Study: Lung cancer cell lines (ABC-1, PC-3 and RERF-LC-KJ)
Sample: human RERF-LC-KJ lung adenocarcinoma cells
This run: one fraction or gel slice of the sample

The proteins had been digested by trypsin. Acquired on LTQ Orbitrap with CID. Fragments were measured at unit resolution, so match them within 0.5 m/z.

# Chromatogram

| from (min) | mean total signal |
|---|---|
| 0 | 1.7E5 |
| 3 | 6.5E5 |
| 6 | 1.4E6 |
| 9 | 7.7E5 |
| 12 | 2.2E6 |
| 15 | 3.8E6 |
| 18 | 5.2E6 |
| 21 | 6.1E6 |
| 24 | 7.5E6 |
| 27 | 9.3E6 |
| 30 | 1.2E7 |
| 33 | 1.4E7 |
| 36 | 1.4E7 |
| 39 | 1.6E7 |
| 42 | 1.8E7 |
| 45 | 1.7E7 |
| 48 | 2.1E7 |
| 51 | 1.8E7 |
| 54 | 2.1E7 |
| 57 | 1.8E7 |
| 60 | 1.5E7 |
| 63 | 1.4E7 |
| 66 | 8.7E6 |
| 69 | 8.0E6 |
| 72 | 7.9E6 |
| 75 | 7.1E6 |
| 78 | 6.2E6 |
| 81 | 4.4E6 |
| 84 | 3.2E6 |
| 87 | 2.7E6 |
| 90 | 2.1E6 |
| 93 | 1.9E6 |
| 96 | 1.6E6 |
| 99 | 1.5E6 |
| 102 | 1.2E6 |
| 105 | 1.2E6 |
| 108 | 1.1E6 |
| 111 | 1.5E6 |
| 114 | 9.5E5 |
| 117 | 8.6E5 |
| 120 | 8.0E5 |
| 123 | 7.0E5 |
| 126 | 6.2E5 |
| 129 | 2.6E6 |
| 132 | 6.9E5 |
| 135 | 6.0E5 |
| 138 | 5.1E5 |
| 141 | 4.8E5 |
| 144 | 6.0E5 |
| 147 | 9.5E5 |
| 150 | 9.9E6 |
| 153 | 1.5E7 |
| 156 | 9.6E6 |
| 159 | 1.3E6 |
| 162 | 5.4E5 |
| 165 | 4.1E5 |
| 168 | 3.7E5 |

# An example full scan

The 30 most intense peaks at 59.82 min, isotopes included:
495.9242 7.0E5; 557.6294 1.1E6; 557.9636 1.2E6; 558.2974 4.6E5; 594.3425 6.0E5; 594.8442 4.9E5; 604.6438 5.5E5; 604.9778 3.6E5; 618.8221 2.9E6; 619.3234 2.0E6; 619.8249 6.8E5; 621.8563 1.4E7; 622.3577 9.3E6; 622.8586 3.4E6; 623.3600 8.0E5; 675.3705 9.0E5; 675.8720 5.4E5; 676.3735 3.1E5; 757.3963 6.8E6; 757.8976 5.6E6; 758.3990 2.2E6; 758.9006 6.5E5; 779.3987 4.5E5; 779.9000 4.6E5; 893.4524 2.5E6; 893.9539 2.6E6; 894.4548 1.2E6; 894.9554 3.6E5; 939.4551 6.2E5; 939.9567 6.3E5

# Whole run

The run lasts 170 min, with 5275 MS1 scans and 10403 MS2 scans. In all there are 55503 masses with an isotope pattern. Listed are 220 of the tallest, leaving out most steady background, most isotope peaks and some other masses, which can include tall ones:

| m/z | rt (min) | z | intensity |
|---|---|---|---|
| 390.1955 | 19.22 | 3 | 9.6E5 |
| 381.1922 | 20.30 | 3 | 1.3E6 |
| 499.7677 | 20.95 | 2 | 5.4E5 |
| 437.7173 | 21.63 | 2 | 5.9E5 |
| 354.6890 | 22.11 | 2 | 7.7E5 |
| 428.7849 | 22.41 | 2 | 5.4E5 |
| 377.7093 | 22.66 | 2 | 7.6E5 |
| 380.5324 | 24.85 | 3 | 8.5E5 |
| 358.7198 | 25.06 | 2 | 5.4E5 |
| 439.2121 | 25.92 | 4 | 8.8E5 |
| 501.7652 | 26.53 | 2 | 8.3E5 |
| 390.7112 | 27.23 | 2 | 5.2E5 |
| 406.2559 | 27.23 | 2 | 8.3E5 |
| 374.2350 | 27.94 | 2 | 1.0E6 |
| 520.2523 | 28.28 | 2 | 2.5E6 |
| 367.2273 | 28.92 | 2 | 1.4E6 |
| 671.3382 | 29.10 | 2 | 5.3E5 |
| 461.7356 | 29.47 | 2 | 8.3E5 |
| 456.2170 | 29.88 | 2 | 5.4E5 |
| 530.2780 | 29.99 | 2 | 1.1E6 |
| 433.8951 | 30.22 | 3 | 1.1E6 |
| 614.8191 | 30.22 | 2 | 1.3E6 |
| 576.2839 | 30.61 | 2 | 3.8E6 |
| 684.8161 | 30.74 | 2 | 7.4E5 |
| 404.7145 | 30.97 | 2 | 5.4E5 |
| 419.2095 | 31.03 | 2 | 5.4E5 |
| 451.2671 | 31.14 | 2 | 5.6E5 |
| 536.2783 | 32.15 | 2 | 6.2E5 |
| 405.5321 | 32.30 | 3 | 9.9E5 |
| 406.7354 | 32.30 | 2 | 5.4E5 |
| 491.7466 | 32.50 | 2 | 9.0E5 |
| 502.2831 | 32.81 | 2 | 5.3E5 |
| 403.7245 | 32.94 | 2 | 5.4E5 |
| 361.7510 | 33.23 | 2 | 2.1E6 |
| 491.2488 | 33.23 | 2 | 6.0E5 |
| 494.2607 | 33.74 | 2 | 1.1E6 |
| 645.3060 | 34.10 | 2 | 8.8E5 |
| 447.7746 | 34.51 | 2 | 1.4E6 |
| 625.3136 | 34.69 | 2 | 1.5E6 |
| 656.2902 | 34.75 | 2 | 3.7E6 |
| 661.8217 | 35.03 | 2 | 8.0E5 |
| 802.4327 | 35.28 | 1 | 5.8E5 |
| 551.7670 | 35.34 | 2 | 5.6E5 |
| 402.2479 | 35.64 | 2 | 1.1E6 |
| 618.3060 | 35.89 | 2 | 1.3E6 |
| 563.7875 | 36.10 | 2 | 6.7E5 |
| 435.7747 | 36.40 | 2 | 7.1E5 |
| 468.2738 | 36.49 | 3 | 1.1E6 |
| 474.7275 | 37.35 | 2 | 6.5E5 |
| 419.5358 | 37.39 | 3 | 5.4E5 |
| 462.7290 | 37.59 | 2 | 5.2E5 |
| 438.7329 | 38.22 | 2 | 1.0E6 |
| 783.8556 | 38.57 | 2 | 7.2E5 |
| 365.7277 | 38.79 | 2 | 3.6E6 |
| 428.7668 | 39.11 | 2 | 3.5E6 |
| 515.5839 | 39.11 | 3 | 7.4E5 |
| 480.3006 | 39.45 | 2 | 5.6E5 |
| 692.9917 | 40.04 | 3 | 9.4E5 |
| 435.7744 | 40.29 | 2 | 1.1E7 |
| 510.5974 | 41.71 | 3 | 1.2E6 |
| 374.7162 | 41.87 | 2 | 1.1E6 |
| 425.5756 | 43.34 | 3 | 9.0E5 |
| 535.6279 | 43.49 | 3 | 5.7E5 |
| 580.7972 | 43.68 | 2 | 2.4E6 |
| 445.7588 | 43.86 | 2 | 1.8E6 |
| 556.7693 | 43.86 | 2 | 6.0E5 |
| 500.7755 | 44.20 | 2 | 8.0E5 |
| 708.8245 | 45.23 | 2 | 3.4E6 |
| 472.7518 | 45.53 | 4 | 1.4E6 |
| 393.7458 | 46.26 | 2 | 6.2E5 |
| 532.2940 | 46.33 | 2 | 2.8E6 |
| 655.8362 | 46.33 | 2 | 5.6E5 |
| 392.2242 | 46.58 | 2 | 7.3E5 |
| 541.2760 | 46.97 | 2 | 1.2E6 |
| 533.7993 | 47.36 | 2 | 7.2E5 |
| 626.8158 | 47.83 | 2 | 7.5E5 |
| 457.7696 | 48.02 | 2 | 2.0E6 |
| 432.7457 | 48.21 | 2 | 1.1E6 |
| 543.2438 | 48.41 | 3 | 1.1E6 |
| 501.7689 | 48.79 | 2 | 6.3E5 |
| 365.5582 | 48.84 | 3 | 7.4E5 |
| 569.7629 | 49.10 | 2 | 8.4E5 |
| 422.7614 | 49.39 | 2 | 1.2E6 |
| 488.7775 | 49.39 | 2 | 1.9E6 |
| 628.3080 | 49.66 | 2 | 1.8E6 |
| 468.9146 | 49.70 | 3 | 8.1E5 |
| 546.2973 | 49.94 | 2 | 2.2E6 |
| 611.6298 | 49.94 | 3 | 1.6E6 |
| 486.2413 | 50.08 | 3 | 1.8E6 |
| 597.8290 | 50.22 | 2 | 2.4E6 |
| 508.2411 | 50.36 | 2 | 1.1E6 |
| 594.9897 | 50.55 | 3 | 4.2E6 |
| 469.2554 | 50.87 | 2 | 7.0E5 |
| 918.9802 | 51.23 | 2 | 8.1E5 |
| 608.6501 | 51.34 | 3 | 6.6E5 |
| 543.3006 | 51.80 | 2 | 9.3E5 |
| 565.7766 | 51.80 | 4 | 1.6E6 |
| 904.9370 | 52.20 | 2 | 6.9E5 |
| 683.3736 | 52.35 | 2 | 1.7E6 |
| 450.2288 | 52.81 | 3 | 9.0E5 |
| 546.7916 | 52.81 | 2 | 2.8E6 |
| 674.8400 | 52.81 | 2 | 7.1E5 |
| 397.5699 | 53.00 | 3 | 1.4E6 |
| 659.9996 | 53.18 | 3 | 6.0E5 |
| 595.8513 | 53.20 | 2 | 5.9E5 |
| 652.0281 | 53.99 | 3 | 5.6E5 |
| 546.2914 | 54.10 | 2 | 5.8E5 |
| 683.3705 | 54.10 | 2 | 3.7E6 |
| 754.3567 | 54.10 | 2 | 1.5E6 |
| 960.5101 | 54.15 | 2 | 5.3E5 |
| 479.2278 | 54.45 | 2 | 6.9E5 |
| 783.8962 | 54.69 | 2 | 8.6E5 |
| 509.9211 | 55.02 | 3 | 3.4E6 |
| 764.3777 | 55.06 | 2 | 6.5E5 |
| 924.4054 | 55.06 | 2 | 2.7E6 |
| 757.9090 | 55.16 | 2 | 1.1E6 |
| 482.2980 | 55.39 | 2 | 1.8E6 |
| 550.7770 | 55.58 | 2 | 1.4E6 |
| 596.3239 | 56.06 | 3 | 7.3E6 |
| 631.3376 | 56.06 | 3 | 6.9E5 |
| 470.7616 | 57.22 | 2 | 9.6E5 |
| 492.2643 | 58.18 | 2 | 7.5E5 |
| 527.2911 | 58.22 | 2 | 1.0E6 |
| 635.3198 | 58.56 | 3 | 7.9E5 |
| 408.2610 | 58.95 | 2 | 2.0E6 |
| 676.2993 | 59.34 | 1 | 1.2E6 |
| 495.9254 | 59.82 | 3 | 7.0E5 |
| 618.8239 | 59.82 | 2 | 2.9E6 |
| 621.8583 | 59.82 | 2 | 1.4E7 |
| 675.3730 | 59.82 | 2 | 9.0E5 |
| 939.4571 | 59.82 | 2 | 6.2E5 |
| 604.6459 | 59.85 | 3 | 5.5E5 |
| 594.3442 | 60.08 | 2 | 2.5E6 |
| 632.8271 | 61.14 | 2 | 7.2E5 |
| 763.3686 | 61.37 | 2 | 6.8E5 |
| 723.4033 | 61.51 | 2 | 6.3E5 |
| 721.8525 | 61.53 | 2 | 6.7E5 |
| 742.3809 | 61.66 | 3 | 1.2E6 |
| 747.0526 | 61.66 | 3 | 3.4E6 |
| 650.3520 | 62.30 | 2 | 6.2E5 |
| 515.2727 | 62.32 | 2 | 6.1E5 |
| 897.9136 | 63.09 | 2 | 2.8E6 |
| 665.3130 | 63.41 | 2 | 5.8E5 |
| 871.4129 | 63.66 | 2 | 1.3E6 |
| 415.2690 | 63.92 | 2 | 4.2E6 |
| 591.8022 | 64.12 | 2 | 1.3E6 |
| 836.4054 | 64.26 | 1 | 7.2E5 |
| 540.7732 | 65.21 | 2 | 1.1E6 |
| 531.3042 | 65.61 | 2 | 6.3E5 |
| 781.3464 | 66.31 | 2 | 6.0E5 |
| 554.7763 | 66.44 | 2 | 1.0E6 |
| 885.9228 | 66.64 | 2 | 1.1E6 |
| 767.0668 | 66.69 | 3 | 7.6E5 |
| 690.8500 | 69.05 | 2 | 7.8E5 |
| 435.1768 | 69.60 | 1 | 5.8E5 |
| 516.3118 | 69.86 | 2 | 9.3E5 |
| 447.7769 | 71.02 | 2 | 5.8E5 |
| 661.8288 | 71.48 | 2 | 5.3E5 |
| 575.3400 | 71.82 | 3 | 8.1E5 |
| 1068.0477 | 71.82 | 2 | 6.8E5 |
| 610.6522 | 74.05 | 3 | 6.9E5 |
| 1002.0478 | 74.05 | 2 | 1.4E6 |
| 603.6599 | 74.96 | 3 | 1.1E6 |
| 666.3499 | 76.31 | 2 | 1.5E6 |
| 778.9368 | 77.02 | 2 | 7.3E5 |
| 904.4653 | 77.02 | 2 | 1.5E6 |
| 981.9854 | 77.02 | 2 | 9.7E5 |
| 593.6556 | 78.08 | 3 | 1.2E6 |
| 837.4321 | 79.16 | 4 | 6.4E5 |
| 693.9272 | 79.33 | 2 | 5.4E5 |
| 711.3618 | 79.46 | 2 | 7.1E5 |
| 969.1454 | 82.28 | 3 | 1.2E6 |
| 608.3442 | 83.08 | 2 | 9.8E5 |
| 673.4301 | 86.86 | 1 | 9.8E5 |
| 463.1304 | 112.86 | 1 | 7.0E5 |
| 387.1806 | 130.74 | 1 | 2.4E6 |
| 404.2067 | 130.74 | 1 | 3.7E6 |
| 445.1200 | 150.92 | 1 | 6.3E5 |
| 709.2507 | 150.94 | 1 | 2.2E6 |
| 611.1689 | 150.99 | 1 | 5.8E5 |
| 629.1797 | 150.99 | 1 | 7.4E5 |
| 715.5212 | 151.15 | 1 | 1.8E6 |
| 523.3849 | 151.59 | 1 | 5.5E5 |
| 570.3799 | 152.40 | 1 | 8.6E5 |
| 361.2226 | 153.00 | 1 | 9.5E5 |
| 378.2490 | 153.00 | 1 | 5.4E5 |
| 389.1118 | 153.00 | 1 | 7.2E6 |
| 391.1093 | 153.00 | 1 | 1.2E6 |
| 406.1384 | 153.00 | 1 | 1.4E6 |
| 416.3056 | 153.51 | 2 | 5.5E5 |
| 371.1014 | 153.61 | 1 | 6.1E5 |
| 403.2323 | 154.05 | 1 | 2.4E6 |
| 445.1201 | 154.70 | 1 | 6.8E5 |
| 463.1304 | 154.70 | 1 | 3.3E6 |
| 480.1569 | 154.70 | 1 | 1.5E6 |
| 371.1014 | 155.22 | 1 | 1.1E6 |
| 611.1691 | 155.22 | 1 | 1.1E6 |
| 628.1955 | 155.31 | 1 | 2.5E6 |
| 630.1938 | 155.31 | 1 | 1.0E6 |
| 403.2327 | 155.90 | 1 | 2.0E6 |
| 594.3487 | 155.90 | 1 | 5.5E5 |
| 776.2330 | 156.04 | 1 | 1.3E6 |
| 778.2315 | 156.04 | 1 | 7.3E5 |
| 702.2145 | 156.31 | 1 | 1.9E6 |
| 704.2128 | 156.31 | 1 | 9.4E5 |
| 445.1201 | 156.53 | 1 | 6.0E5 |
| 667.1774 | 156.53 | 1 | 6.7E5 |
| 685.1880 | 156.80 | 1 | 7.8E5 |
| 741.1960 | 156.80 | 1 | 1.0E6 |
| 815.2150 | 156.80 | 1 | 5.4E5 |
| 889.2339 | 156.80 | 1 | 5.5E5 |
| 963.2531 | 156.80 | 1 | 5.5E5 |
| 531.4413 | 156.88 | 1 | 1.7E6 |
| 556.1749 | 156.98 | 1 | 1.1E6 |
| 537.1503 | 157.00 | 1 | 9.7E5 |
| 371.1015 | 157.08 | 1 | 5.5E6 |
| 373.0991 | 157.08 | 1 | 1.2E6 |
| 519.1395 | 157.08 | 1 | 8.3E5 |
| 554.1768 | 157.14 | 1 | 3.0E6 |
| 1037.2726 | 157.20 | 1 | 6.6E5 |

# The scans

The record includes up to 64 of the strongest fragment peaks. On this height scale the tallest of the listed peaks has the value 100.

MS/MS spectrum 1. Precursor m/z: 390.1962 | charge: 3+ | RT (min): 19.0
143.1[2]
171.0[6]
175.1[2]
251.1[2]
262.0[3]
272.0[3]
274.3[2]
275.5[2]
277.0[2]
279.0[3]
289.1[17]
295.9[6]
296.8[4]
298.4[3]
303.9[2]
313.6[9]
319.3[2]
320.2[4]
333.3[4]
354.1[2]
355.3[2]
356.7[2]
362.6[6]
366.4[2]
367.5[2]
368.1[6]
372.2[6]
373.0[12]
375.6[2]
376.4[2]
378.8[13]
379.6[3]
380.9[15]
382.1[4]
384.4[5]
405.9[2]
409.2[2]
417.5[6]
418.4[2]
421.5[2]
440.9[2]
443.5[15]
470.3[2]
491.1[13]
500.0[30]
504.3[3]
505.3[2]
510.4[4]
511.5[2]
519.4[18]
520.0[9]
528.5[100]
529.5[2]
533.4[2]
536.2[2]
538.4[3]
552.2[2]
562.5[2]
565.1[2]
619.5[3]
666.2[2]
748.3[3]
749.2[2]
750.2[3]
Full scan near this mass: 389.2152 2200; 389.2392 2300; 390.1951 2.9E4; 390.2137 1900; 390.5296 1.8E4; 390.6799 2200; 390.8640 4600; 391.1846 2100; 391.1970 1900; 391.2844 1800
Top candidate: LGIHEDSQNR [high]
Ions assigned: 528.5 [y9++]; 500.0 [y8++]; 519.4 [y9-H2O++]; 289.1 [y2]; 443.5 [y7++]; 491.1 [y8-H2O++ or y8-NH3++]; 171.0 [b2]; 504.3 [y4]; 748.3 [y6]

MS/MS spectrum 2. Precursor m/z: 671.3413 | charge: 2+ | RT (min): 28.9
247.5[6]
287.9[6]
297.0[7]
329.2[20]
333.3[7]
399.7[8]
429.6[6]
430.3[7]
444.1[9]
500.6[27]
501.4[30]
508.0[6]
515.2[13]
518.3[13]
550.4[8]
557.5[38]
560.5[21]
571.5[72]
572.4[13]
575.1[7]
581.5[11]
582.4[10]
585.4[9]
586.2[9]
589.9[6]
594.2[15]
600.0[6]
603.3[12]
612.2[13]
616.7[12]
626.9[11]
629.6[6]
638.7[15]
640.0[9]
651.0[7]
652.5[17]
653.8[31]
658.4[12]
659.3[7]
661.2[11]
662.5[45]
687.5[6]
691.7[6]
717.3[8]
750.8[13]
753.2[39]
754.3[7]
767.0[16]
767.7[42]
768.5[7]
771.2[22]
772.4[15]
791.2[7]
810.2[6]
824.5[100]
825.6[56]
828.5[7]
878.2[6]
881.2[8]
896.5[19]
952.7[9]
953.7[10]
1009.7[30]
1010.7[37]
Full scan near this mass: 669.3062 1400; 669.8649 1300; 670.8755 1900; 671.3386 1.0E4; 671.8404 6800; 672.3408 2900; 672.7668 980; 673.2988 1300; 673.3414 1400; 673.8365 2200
Top candidate: FGQGGAGPVGGQGPR [high]
Ions assigned: 824.5 [y9]; 571.5 [y6]; 825.6 [y9 isotope]; 662.5 [p-H2O++]; 767.7 [y8]; 1009.7 [y12]; 501.4 [b6-NH3]; 771.2 [b9]; 329.2 [y3]; 572.4 [y6 isotope]; 518.3 [b6]; 952.7 [y11]; 768.5 [y8 isotope]; 828.5 [b10]; 333.3 [b3]; 430.3 [b5-NH3]

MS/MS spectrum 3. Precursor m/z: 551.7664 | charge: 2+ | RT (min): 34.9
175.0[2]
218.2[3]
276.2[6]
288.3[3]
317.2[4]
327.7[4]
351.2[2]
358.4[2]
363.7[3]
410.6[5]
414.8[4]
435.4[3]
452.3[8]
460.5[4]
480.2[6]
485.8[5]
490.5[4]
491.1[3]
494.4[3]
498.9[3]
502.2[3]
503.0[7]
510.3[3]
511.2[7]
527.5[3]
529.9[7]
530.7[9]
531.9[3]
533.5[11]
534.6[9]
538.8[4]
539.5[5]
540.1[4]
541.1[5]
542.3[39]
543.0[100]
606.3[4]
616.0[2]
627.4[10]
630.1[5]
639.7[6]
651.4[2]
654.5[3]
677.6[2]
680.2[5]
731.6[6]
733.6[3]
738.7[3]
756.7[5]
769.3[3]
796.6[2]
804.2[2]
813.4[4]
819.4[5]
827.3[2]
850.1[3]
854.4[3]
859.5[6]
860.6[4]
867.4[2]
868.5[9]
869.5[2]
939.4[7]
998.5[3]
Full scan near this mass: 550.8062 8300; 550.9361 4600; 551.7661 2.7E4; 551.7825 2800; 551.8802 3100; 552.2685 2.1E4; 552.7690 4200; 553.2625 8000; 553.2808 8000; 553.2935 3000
Top candidate: QFAEM[Oxidation]YVAK [high]
Ions assigned: 543.0 [p-H2O++]; 627.4 [y5]; 868.5 [b7-NH3]; 939.4 [b8-NH3]; 276.2 [b2]; 317.2 [y3]; 606.3 [b5-NH3]; 218.2 [y2]; 769.3 [b6-NH3]; 869.5 [b7-NH3 isotope]; 867.4 [b7-H2O]

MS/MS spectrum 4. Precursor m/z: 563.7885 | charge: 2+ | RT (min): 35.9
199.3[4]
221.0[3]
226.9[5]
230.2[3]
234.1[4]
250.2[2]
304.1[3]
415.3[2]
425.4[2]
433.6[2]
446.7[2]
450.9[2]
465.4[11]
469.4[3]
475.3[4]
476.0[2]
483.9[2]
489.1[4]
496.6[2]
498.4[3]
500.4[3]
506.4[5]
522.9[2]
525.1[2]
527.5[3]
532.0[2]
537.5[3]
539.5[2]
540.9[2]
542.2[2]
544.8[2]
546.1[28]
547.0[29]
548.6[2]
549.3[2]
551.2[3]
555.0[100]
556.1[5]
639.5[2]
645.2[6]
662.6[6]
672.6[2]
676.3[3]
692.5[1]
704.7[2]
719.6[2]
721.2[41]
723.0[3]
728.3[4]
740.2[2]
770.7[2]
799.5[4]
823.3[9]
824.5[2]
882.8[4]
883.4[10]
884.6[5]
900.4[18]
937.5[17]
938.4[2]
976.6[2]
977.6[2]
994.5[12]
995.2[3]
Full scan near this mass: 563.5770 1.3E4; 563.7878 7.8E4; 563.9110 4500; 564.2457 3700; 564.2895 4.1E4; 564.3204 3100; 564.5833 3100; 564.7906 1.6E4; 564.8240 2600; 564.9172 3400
Top candidate: IITHPNFNGN [high]
Ions assigned: 555.0 [p-H2O++]; 900.4 [y8]; 937.5 [b8]; 994.5 [b9]; 465.4 [b4]; 883.4 [y8-NH3]; 823.3 [b7]; 645.2 [y6-NH3]; 884.6 [y8-NH3 isotope]; 199.3 [a2]; 676.3 [b6]; 304.1 [y3]; 977.6 [b9-NH3]; 938.4 [b8 isotope]; 976.6 [b9-H2O]; 824.5 [b7 isotope]

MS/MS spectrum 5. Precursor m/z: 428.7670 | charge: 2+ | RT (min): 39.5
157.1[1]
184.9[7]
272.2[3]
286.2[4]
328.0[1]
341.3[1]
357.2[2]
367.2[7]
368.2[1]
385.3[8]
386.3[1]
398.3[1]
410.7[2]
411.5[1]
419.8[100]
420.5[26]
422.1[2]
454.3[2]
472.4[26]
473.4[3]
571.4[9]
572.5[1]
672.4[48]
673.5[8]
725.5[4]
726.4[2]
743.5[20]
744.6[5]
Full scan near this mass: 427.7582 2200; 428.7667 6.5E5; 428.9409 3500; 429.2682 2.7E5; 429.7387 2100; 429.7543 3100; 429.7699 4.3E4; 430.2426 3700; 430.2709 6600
Top candidate: VTIASLPR [medium]
Ions assigned: 419.8 [p-H2O++]; 472.4 [y4]; 385.3 [y3 or b4]; 286.2 [a3]; 272.2 [y2]; 473.4 [y4 isotope]; 357.2 [a4]

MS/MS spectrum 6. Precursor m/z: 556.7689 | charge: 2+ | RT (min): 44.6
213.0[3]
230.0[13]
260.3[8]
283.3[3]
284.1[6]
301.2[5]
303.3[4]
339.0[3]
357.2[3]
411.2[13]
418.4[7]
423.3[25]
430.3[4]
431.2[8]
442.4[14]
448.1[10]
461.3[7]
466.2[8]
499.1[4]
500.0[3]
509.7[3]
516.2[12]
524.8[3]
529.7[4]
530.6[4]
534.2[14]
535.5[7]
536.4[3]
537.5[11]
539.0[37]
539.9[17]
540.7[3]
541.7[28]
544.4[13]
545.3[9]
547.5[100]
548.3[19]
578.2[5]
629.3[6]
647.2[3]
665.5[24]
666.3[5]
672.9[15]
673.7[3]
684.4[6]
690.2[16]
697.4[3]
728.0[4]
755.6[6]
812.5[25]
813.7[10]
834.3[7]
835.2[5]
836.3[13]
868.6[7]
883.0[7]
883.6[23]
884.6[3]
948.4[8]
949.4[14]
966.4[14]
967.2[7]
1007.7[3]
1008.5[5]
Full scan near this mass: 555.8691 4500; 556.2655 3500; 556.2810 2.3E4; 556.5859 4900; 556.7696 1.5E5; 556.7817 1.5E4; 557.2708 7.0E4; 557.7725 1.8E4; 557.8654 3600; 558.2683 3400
Top candidate: DNAM[Oxidation]LEYLK [high]
Ions assigned: 547.5 [p-H2O++]; 812.5 [y6]; 423.3 [y3]; 665.5 [y5]; 883.6 [y7]; 690.2 [b6]; 949.4 [b8-NH3]; 442.4 [y7++]; 966.4 [b8]; 836.3 [b7-NH3]; 230.0 [b2]; 813.7 [y6 isotope]; 448.1 [b4]; 431.2 [b4-NH3]; 948.4 [b8-H2O]; 260.3 [y2]; 967.2 [b8 isotope]; 284.1 [b3-NH3]; 301.2 [b3]; 666.3 [y5 isotope]; 213.0 [b2-NH3]; 884.6 [y7 isotope]

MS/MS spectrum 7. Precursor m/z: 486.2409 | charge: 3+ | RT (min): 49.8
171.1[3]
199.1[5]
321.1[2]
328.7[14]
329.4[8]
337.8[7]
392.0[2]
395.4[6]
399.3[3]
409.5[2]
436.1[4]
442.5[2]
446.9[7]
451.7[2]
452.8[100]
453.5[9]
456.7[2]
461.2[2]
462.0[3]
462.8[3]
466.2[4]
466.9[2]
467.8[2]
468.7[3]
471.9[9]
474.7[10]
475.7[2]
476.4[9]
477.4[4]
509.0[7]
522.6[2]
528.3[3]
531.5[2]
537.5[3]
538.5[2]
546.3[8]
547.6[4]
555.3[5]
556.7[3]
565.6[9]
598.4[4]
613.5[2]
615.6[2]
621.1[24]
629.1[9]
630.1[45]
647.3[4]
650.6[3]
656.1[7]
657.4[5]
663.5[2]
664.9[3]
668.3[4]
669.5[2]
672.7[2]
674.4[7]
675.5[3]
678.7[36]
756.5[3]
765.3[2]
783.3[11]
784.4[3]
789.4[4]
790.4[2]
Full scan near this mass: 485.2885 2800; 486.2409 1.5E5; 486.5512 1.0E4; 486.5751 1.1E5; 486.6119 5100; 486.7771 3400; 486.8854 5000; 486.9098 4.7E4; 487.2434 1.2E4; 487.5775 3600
Top candidate: TPELNLDQFHDK [high]
Ions assigned: 452.8 [y11+++]; 630.1 [y10++]; 678.7 [y11++]; 621.1 [y10-H2O++]; 783.3 [b7]; 565.6 [y9++]; 546.3 [y4]; 674.4 [y5]; 199.1 [b2]; 555.3 [b5]; 668.3 [b6]; 789.4 [y6]; 784.4 [b7 isotope]; 399.3 [y3]; 171.1 [a2]; 675.5 [y5 isotope]; 528.3 [y4-H2O]; 790.4 [y6 isotope]; 451.7 [y7++]

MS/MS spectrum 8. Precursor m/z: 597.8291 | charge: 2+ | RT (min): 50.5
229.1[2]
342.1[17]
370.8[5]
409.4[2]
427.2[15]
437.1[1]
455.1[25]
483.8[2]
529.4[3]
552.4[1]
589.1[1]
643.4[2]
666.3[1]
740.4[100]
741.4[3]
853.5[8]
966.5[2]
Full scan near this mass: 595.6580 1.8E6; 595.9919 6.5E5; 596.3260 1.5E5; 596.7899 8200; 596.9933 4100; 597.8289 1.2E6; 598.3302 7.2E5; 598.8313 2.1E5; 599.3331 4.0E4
Top candidate: IDIIPNPQER [high]
Ions assigned: 740.4 [y6]; 455.1 [b4]; 342.1 [b3]; 427.2 [y7++ or a4]; 853.5 [y7]; 370.8 [y6++]; 529.4 [y4]; 741.4 [y6 isotope]; 966.5 [y8]; 483.8 [y8++]; 229.1 [b2]; 552.4 [b5]

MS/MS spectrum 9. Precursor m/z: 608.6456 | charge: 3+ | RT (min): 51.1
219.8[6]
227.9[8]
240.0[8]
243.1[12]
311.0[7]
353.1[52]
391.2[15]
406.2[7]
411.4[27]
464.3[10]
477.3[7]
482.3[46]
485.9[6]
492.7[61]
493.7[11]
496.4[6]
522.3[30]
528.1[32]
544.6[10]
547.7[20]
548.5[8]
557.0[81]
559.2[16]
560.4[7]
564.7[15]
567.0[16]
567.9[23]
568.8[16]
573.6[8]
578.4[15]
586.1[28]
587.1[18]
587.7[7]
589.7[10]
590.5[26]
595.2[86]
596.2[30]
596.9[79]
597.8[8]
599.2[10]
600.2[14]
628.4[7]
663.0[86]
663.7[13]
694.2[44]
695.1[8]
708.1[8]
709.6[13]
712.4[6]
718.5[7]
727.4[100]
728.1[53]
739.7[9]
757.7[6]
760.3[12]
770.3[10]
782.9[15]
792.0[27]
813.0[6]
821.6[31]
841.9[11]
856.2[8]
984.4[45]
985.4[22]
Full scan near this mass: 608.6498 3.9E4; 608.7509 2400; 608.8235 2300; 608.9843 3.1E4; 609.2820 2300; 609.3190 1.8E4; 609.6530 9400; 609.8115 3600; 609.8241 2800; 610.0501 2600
Top candidate: ELQELVQYPVEHPDK [high]
Ions assigned: 727.4 [y12++]; 663.0 [y11++]; 595.2 [b5-H2O]; 557.0 [y9++]; 492.7 [y8++]; 353.1 [b3-H2O]; 482.3 [b4-H2O]; 984.4 [y8]; 528.1 [y13+++]; 821.6 [y7]; 596.2 [b5-H2O isotope]; 411.4 [y7++]; 985.4 [y8 isotope]; 600.2 [b10++]; 243.1 [b2]; 718.5 [y12-H2O++]; 712.4 [b6]; 496.4 [y4]

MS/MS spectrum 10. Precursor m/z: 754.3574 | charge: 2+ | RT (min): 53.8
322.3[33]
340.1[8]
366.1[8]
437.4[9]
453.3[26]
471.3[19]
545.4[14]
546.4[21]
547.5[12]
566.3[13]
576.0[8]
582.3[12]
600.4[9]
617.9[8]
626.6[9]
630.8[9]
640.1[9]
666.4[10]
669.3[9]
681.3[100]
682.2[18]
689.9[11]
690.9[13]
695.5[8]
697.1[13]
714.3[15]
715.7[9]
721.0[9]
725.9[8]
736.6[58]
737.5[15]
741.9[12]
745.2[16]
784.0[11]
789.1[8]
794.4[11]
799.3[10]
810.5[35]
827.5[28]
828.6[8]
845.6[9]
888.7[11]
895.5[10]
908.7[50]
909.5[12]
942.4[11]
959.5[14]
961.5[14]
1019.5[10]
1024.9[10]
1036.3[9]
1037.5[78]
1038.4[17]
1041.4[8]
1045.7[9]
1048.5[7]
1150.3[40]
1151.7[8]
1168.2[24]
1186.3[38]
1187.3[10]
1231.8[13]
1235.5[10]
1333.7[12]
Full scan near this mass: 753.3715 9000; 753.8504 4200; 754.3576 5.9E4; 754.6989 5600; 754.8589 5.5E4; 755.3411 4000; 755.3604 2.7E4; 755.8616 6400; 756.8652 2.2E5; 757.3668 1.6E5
Top candidate: AGTQIENIDEDFR [high]
Ions assigned: 681.3 [y5]; 1037.5 [y8]; 908.7 [y7]; 1150.3 [y9]; 1186.3 [b11]; 810.5 [b8-NH3]; 322.3 [y2]; 827.5 [b8]; 453.3 [b5-H2O]; 471.3 [b5]; 682.2 [y5 isotope]; 1038.4 [y8 isotope]; 714.3 [b7]; 566.3 [y4]; 909.5 [y7 isotope]; 1333.7 [b12]; 582.3 [b6-H2O]; 794.4 [y6]; 942.4 [b9]; 1187.3 [b11 isotope]; 1019.5 [y8-H2O]; 437.4 [y3]; 640.1 [y10++]; 600.4 [b6]; 828.6 [b8 isotope]; 340.1 [b4-H2O]; 576.0 [y9++]

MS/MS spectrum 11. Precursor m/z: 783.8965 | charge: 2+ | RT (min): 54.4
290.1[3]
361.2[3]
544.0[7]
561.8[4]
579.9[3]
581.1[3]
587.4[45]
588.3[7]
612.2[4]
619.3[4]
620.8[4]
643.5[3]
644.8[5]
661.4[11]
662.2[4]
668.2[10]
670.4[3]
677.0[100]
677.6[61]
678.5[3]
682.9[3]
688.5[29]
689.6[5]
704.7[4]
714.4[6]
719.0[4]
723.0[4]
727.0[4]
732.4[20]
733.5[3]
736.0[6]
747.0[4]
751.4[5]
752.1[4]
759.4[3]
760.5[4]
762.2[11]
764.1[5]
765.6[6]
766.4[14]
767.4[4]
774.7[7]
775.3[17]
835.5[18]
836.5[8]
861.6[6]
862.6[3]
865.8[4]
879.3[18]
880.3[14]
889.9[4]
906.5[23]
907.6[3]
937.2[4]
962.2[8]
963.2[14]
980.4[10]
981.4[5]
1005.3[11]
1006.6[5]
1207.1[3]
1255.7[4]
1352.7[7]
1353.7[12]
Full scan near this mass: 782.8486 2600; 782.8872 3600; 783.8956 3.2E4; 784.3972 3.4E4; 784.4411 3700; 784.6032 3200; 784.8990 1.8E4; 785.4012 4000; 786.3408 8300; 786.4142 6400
Top candidate: ITPSYVAFTPEGER [high]
Ions assigned: 677.0 [y12++]; 587.4 [y5]; 688.5 [y6]; 906.5 [y8]; 732.4 [b7]; 835.5 [y7]; 879.3 [b8]; 1005.3 [y9]; 661.4 [b6]; 980.4 [b9]; 836.5 [y7 isotope]; 588.3 [y5 isotope]; 1352.7 [y12]; 861.6 [b8-H2O]; 714.4 [b7-H2O]; 981.4 [b9 isotope]; 689.6 [y6 isotope]; 1255.7 [y11]; 662.2 [b6 isotope]; 907.6 [y8 isotope]; 862.6 [b8-H2O isotope]; 361.2 [y3]; 670.4 [y6-H2O]; 643.5 [b6-H2O]; 733.5 [b7 isotope]

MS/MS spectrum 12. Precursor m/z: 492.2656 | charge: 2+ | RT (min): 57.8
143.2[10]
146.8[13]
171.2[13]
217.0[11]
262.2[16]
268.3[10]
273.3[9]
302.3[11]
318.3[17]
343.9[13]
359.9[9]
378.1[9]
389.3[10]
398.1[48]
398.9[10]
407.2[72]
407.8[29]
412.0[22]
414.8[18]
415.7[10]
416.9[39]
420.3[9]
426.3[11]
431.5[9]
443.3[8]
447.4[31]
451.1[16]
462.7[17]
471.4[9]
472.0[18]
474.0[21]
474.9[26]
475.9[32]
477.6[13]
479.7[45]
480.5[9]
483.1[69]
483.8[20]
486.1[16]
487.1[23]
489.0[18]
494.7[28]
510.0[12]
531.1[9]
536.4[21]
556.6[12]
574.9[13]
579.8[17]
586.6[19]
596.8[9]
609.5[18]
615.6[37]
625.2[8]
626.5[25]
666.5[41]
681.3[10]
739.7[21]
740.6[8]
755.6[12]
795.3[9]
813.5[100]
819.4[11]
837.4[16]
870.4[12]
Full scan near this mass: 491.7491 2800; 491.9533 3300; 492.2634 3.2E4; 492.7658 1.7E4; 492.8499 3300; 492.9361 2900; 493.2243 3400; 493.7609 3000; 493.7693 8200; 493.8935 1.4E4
Top candidate: IGFGSFVEK [high]
Ions assigned: 813.5 [y7]; 407.2 [y7++]; 483.1 [p-H2O++]; 666.5 [y6]; 609.5 [y5 or b6]; 318.3 [b3]; 837.4 [b8]; 171.2 [b2]; 870.4 [y8]; 819.4 [b8-H2O]; 143.2 [a2]

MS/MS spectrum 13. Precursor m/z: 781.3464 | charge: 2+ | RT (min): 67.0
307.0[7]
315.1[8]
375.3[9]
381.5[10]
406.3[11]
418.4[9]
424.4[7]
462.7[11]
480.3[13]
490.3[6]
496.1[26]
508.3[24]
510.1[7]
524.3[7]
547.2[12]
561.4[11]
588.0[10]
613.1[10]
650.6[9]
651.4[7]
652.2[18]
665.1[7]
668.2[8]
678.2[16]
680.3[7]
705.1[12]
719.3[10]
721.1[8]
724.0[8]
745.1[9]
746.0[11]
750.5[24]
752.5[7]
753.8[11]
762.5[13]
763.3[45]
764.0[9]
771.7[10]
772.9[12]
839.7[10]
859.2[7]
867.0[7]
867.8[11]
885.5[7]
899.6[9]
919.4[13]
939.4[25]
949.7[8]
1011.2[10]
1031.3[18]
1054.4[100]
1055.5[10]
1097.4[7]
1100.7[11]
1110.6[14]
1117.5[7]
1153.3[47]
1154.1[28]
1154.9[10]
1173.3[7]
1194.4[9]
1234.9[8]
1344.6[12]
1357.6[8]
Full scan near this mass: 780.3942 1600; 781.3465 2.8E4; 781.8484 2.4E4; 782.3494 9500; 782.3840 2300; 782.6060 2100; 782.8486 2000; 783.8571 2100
Top candidate: GFGFVDFNSEEDAK [high]
Ions assigned: 1054.4 [y9]; 1153.3 [y10]; 939.4 [y8]; 508.3 [b5]; 678.2 [y6]; 480.3 [a5]; 1344.6 [b12]; 1055.5 [y9 isotope]; 1357.6 [y12]; 315.1 [y3-H2O]; 752.5 [b7-H2O]; 490.3 [b5-H2O]

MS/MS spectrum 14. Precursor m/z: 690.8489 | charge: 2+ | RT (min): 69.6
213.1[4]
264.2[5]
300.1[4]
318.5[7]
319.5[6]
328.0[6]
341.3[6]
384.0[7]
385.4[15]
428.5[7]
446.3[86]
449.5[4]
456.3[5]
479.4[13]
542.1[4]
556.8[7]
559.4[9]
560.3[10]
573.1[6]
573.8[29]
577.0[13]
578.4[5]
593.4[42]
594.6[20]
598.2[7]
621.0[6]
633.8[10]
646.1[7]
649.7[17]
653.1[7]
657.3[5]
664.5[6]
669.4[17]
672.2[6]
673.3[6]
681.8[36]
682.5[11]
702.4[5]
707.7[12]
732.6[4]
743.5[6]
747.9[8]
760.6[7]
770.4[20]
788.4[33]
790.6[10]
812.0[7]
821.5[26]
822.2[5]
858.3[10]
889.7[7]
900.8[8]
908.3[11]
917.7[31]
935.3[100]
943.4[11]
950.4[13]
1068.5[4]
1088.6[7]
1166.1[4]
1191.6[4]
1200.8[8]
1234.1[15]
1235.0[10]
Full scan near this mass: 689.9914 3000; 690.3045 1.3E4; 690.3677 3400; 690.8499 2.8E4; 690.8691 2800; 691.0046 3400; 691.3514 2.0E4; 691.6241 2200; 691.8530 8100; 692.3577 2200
Top candidate: TDTLEDLFPTTK [high]
Ions assigned: 935.3 [b8]; 446.3 [y4]; 593.4 [y5]; 681.8 [p-H2O++]; 788.4 [b7]; 573.8 [y10-H2O++]; 821.5 [y7]; 770.4 [b7-H2O]; 594.6 [y5 isotope]; 950.4 [y8]; 560.3 [b5]; 657.3 [b6-H2O]; 300.1 [b3-H2O]

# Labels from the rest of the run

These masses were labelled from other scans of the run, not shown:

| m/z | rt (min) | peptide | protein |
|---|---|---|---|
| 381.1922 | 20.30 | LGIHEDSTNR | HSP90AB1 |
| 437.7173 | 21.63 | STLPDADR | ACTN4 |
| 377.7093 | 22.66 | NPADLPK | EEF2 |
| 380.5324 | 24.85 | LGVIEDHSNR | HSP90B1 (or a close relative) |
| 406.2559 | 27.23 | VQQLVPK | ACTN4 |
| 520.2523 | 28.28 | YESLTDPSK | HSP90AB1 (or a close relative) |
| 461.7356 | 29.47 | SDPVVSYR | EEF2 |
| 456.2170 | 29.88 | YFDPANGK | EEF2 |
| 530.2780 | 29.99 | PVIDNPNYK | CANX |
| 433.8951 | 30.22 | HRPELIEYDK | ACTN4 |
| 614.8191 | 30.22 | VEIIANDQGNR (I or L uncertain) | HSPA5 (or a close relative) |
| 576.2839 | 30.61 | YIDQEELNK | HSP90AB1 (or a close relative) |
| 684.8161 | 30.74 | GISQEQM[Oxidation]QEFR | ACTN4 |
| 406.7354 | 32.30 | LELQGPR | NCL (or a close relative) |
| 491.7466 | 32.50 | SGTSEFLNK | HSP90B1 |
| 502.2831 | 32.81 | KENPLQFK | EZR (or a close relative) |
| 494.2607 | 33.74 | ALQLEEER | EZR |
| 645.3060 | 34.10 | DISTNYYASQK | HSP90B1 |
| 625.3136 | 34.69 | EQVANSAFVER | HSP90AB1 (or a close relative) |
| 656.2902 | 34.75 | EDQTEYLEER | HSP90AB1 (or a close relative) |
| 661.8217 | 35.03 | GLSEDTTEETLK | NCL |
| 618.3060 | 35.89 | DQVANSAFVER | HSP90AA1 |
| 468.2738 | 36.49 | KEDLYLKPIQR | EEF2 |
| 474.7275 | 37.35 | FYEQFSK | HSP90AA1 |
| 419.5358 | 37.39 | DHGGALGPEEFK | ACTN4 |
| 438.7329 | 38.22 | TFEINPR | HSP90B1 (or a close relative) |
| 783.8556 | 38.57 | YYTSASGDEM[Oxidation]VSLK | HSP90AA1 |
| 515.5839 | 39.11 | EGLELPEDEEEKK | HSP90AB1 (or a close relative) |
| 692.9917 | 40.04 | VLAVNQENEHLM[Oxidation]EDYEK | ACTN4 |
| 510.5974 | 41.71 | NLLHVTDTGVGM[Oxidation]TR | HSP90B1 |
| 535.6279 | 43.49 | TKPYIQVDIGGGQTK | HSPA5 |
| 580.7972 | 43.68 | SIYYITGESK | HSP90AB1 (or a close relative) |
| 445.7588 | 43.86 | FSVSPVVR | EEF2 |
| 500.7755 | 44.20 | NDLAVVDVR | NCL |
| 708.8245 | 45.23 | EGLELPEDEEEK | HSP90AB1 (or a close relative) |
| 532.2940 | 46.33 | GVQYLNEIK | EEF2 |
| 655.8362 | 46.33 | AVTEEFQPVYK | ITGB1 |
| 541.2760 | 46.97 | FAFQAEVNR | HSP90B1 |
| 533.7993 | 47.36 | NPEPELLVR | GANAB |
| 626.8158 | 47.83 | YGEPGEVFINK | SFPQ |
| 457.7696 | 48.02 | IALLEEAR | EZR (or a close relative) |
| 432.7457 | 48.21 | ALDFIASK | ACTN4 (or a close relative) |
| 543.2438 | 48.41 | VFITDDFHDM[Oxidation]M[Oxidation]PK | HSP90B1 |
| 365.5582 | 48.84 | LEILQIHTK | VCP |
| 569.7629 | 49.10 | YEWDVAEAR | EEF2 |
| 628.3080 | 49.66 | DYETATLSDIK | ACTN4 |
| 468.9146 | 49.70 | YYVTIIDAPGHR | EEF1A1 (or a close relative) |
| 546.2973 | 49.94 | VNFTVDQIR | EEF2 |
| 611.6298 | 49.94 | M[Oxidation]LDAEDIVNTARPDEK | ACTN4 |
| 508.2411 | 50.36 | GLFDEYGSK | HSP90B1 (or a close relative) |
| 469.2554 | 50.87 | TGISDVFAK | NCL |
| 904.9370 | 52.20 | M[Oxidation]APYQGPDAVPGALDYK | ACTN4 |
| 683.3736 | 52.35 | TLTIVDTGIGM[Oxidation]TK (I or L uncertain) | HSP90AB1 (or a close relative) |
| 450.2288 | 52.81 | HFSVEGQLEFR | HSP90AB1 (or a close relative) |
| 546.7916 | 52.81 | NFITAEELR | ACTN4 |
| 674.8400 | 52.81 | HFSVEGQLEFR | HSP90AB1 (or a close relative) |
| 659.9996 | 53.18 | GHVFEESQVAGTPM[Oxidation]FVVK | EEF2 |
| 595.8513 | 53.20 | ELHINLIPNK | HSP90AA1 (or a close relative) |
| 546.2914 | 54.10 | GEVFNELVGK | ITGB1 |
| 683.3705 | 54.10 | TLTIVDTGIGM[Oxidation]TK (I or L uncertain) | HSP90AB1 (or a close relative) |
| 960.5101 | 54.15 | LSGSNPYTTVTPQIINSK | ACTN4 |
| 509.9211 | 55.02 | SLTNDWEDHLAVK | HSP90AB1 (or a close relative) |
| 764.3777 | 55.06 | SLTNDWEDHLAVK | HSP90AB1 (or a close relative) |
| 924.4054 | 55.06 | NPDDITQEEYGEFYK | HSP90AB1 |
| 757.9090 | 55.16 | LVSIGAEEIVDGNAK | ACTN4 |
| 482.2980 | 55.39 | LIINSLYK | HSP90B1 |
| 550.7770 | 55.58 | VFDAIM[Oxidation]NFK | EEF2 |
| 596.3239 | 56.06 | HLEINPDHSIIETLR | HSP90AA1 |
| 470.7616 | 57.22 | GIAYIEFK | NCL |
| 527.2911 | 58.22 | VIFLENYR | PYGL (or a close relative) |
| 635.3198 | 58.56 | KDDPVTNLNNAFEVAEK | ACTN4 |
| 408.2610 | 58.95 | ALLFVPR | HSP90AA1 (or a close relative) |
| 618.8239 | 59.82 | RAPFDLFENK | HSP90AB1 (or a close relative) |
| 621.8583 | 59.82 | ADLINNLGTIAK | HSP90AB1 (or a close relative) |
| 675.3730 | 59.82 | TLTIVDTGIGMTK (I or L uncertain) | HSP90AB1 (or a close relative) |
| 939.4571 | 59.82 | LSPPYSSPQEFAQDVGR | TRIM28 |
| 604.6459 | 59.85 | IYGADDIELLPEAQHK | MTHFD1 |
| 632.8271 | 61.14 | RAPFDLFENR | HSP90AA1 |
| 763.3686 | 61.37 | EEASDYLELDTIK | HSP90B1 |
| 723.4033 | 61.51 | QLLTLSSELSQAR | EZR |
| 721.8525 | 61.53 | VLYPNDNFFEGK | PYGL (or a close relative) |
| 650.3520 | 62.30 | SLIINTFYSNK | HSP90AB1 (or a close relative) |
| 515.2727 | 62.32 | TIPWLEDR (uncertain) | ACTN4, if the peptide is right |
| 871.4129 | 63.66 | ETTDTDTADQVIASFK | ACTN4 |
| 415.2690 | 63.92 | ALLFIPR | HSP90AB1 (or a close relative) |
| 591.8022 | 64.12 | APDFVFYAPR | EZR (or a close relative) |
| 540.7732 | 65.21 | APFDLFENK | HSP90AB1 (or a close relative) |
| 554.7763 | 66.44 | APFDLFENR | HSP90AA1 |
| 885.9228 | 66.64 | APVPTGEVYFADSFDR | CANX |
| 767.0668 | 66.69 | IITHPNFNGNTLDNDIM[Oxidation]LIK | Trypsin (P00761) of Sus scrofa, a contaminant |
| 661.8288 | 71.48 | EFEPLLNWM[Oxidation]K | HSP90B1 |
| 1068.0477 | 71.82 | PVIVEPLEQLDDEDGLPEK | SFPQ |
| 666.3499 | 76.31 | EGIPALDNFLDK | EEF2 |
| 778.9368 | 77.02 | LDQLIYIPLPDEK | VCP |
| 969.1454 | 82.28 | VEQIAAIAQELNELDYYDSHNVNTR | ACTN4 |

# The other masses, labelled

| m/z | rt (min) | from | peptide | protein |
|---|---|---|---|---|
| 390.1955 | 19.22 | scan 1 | LGIHEDSQNR | HSP90AA1 |
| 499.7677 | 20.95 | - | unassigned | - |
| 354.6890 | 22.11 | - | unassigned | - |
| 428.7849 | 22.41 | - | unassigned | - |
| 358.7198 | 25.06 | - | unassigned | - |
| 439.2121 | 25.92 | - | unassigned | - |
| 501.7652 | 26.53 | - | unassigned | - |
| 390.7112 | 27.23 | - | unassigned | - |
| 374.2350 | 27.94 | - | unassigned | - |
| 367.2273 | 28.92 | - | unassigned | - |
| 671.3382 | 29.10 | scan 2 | FGQGGAGPVGGQGPR | SFPQ |
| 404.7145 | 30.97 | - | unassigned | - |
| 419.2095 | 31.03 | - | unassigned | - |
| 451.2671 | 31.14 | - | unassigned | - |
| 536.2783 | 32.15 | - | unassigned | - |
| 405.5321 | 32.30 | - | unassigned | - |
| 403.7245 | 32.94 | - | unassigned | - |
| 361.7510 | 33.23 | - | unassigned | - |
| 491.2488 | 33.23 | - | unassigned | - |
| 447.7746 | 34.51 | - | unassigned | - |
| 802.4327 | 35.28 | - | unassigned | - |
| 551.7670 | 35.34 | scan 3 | QFAEM[Oxidation]YVAK | EEF2 |
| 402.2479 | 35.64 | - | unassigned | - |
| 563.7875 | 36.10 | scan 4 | IITHPNFNGN | Trypsin (P00761) of Sus scrofa, a contaminant |
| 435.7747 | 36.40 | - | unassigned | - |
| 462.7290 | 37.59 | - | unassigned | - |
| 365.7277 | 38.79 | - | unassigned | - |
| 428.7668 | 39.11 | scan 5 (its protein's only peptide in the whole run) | VTIASLPR (uncertain) | IRAG2, if the peptide is right (rests on one peptide) |
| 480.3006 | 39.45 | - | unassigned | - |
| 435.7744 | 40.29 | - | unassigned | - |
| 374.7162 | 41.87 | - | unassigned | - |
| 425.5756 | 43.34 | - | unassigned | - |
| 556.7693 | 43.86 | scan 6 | DNAM[Oxidation]LEYLK | EZR |
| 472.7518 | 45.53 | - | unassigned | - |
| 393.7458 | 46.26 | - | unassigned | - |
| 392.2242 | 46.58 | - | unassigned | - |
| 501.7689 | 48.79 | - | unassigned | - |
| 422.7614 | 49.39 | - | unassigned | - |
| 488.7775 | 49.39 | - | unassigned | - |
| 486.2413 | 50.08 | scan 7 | TPELNLDQFHDK | CANX |
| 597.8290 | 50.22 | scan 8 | IDIIPNPQER | HSP90AB1 (or a close relative) |
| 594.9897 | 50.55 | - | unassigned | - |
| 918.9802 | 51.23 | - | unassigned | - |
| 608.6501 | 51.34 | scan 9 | ELQELVQYPVEHPDK | VCP |
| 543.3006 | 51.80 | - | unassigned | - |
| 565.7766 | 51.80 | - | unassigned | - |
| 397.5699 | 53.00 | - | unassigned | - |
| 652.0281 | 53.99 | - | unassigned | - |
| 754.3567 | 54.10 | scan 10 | AGTQIENIDEDFR | ACTN4 |
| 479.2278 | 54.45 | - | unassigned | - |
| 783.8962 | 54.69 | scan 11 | ITPSYVAFTPEGER | HSPA5 |
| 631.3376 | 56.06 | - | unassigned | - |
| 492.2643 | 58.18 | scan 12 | IGFGSFVEK | ITGB1 (or a close relative) |
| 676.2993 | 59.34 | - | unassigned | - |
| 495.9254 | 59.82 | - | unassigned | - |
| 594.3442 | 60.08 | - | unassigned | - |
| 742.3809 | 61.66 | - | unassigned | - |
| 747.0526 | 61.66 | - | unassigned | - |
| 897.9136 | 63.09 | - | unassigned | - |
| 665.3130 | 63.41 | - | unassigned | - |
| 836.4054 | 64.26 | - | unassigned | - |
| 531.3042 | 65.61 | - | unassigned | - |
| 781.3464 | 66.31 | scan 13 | GFGFVDFNSEEDAK | NCL |
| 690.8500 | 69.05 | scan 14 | TDTLEDLFPTTK | XRCC5 |
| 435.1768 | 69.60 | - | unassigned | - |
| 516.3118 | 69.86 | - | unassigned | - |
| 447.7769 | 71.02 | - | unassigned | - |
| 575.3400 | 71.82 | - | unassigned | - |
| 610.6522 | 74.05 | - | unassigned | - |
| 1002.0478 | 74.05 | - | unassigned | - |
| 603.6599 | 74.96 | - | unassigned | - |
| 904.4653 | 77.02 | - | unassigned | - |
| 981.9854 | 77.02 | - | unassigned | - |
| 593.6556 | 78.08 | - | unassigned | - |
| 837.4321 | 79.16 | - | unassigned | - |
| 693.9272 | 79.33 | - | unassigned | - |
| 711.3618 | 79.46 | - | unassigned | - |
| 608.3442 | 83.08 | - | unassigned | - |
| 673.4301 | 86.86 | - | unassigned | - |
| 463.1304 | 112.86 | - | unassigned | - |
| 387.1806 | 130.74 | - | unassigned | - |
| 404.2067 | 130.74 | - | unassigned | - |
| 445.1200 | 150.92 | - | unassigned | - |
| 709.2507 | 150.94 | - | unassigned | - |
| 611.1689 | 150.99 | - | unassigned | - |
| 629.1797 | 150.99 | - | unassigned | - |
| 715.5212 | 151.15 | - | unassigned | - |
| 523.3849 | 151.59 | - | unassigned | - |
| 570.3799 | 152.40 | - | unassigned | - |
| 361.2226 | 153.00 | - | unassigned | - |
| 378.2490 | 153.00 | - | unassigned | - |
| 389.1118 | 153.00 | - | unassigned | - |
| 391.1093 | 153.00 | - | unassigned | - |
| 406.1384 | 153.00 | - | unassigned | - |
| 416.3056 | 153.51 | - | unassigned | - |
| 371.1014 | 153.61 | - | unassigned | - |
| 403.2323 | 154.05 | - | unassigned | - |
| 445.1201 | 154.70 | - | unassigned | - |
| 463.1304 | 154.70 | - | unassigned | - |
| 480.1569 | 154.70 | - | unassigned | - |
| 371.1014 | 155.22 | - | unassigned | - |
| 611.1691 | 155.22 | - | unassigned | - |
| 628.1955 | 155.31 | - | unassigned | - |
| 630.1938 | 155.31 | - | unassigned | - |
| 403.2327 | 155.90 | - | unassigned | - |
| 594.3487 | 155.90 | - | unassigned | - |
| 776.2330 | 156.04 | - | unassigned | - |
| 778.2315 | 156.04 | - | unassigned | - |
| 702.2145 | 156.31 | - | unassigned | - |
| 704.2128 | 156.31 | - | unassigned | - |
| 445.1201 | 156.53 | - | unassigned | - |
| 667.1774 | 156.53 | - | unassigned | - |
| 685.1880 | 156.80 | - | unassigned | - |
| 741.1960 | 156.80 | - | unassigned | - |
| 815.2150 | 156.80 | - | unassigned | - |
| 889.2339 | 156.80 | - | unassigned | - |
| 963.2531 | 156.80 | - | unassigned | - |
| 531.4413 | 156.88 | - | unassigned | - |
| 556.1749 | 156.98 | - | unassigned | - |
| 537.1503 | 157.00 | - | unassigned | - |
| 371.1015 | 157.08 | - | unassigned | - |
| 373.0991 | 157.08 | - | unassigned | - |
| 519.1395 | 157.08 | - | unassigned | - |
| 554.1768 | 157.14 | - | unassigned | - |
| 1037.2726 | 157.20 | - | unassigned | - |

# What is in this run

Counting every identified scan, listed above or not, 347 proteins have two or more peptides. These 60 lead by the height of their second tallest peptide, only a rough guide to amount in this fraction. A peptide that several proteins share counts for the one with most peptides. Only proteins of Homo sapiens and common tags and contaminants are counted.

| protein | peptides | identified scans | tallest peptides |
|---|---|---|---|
| Heat shock protein HSP 90-beta (HSP90AB1, P08238) | 36 | 104 | 1.4E7 8.8E6 5.4E6 |
| Endoplasmin (HSP90B1, P14625) | 34 | 56 | 3.5E6 2.9E6 1.8E6 |
| Elongation factor 2 (EEF2, P13639) | 30 | 52 | 2.8E6 2.5E6 2.2E6 |
| Heat shock protein HSP 90-alpha (HSP90AA1, P07900) | 18 | 42 | 7.3E6 2.0E6 1.9E6 |
| Trypsin (P00761, Sus scrofa), a common contaminant | 7 | 15 | 6.8E6 2.0E6 7.6E5 |
| Alpha-actinin-4 (ACTN4, O43707) | 53 | 90 | 2.8E6 1.8E6 1.6E6 |
| Ezrin (EZR, P15311) | 22 | 42 | 2.0E6 1.5E6 1.3E6 |
| Endoplasmic reticulum chaperone BiP (HSPA5, P11021) | 29 | 48 | 1.8E6 1.3E6 1.2E6 |
| Calnexin (CANX, P27824) | 24 | 39 | 1.8E6 1.1E6 1.1E6 |
| Elongation factor 1-alpha 1 (EEF1A1, P68104) (or a close relative) | 13 | 15 | 1.2E6 1.1E6 8.1E5 |
| Nucleolin (NCL, P19338) | 17 | 22 | 1.2E6 9.6E5 8.0E5 |
| Transitional endoplasmic reticulum ATPase (VCP, P55072) | 27 | 38 | 7.4E5 7.3E5 7.2E5 |
| Splicing factor, proline- and glutamine-rich (SFPQ, P23246) | 18 | 29 | 7.5E5 6.8E5 5.3E5 |
| Glycogen phosphorylase, liver form (PYGL, P06737) | 33 | 38 | 1.0E6 6.7E5 4.9E5 |
| Transcription intermediary factor 1-beta (TRIM28, Q13263) | 22 | 36 | 1.5E6 6.2E5 5.1E5 |
| Neutral alpha-glucosidase AB (GANAB, Q14697) | 23 | 29 | 7.2E5 5.9E5 4.6E5 |
| Heat shock cognate 71 kDa protein (HSPA8, P11142) | 17 | 28 | 7.6E5 5.9E5 5.8E5 |
| Integrin beta-1 (ITGB1, P05556) | 14 | 15 | 7.5E5 5.8E5 5.6E5 |
| Gelsolin (GSN, P06396) | 23 | 28 | 5.1E5 4.4E5 3.4E5 |
| Importin subunit beta-1 (KPNB1, Q14974) | 16 | 23 | 9.4E5 4.1E5 3.6E5 |
| X-ray repair cross-complementing protein 5 (XRCC5, P13010) | 15 | 20 | 7.8E5 4.1E5 2.1E5 |
| C-1-tetrahydrofolate synthase, cytoplasmic (MTHFD1, P11586) | 28 | 31 | 5.5E5 4.0E5 4.0E5 |
| Glycogen phosphorylase, brain form (PYGB, P11216) | 15 | 18 | 4.6E5 3.7E5 2.9E5 |
| Caprin-1 (CAPRIN1, Q14444) | 8 | 10 | 4.0E5 3.7E5 2.9E5 |
| Catenin alpha-1 (CTNNA1, P35221) | 26 | 30 | 4.2E5 3.6E5 3.2E5 |
| Coatomer subunit beta (COPB1, P53618) | 19 | 23 | 3.7E5 3.4E5 1.7E5 |
| Threonine--tRNA ligase 1, cytoplasmic (TARS1, P26639) | 17 | 21 | 3.6E5 3.3E5 1.8E5 |
| Coatomer subunit gamma-1 (COPG1, Q9Y678) | 21 | 25 | 4.5E5 3.2E5 3.1E5 |
| Ribonucleoside-diphosphate reductase large subunit (RRM1, P23921) | 16 | 20 | 4.4E5 3.1E5 2.2E5 |
| Pyruvate kinase PKM (PKM, P14618) | 20 | 23 | 4.0E5 3.0E5 2.8E5 |
| Glucosidase 2 subunit beta (PRKCSH, P14314) | 8 | 15 | 4.2E5 3.0E5 2.2E5 |
| Programmed cell death 6-interacting protein (PDCD6IP, Q8WUM4) | 27 | 27 | 3.2E5 2.7E5 2.5E5 |
| Actin, cytoplasmic 2 (ACTG1, P63261) (or a close relative) | 14 | 15 | 3.4E5 2.7E5 2.6E5 |
| Pyridoxal-dependent decarboxylase domain-containing protein 1 (PDXDC1, Q6P996) | 19 | 21 | 3.1E5 2.6E5 2.3E5 |
| Amino acid transporter heavy chain SLC3A2 (SLC3A2, P08195) | 17 | 17 | 3.2E5 2.5E5 2.4E5 |
| Protein Niban 2 (NIBAN2, Q96TA1) | 14 | 16 | 3.2E5 2.5E5 2.4E5 |
| Catenin delta-1 (CTNND1, O60716) | 18 | 20 | 3.2E5 2.3E5 1.8E5 |
| Interleukin enhancer-binding factor 3 (ILF3, Q12906) | 16 | 17 | 4.0E5 2.3E5 1.4E5 |
| Glutamine--tRNA ligase (QARS1, P47897) | 26 | 30 | 2.2E5 2.2E5 1.8E5 |
| Glutamine--fructose-6-phosphate aminotransferase [isomerizing] 1 (GFPT1, Q06210) | 18 | 20 | 2.5E5 2.2E5 1.8E5 |
| Protein disulfide-isomerase A4 (PDIA4, P13667) | 21 | 27 | 2.7E5 2.1E5 2.0E5 |
| Delta-1-pyrroline-5-carboxylate synthase (ALDH18A1, P54886) | 16 | 21 | 2.2E5 2.1E5 1.9E5 |
| ATP-dependent 6-phosphofructokinase, platelet type (PFKP, Q01813) | 14 | 21 | 2.7E5 2.1E5 1.5E5 |
| Cold shock domain-containing protein E1 (CSDE1, O75534) | 16 | 17 | 3.0E5 2.0E5 1.6E5 |
| MICOS complex subunit MIC60 (IMMT, Q16891) | 14 | 15 | 3.3E5 2.0E5 1.7E5 |
| Ubiquitin-like modifier-activating enzyme 1 (UBA1, P22314) | 17 | 21 | 2.6E5 1.8E5 1.7E5 |
| Calpain-1 catalytic subunit (CAPN1, P07384) | 18 | 19 | 2.1E5 1.8E5 1.6E5 |
| ATP-dependent RNA helicase DDX1 (DDX1, Q92499) | 17 | 18 | 2.6E5 1.8E5 1.8E5 |
| Radixin (RDX, P35241) | 6 | 7 | 2.6E5 1.8E5 1.8E5 |
| Heat shock 70 kDa protein 4 (HSPA4, P34932) | 20 | 25 | 2.0E5 1.7E5 1.5E5 |
| Ubiquitin carboxyl-terminal hydrolase 5 (USP5, P45974) | 17 | 19 | 3.2E5 1.7E5 1.6E5 |
| DNA replication licensing factor MCM4 (MCM4, P33991) | 14 | 15 | 1.8E5 1.7E5 1.6E5 |
| RNA cytosine C(5)-methyltransferase NSUN2 (NSUN2, Q08J23) | 19 | 20 | 4.2E5 1.6E5 1.6E5 |
| Stress-70 protein, mitochondrial (HSPA9, P38646) | 12 | 13 | 1.7E5 1.6E5 9.7E4 |
| Junction plakoglobin (JUP, P14923) | 10 | 11 | 1.7E5 1.6E5 1.5E5 |
| DNA replication licensing factor MCM5 (MCM5, P33992) | 16 | 19 | 1.5E5 1.5E5 1.4E5 |
| Cytosolic 10-formyltetrahydrofolate dehydrogenase (ALDH1L1, O75891) | 17 | 18 | 1.7E5 1.5E5 1.1E5 |
| Keratin, type II cytoskeletal 7 (KRT7, P08729) | 15 | 17 | 1.6E5 1.5E5 1.3E5 |
| Aconitate hydratase, mitochondrial (ACO2, Q99798) | 15 | 16 | 1.6E5 1.5E5 1.5E5 |
| Methionine--tRNA ligase, cytoplasmic (MARS1, P56192) | 14 | 15 | 2.1E5 1.5E5 8.9E4 |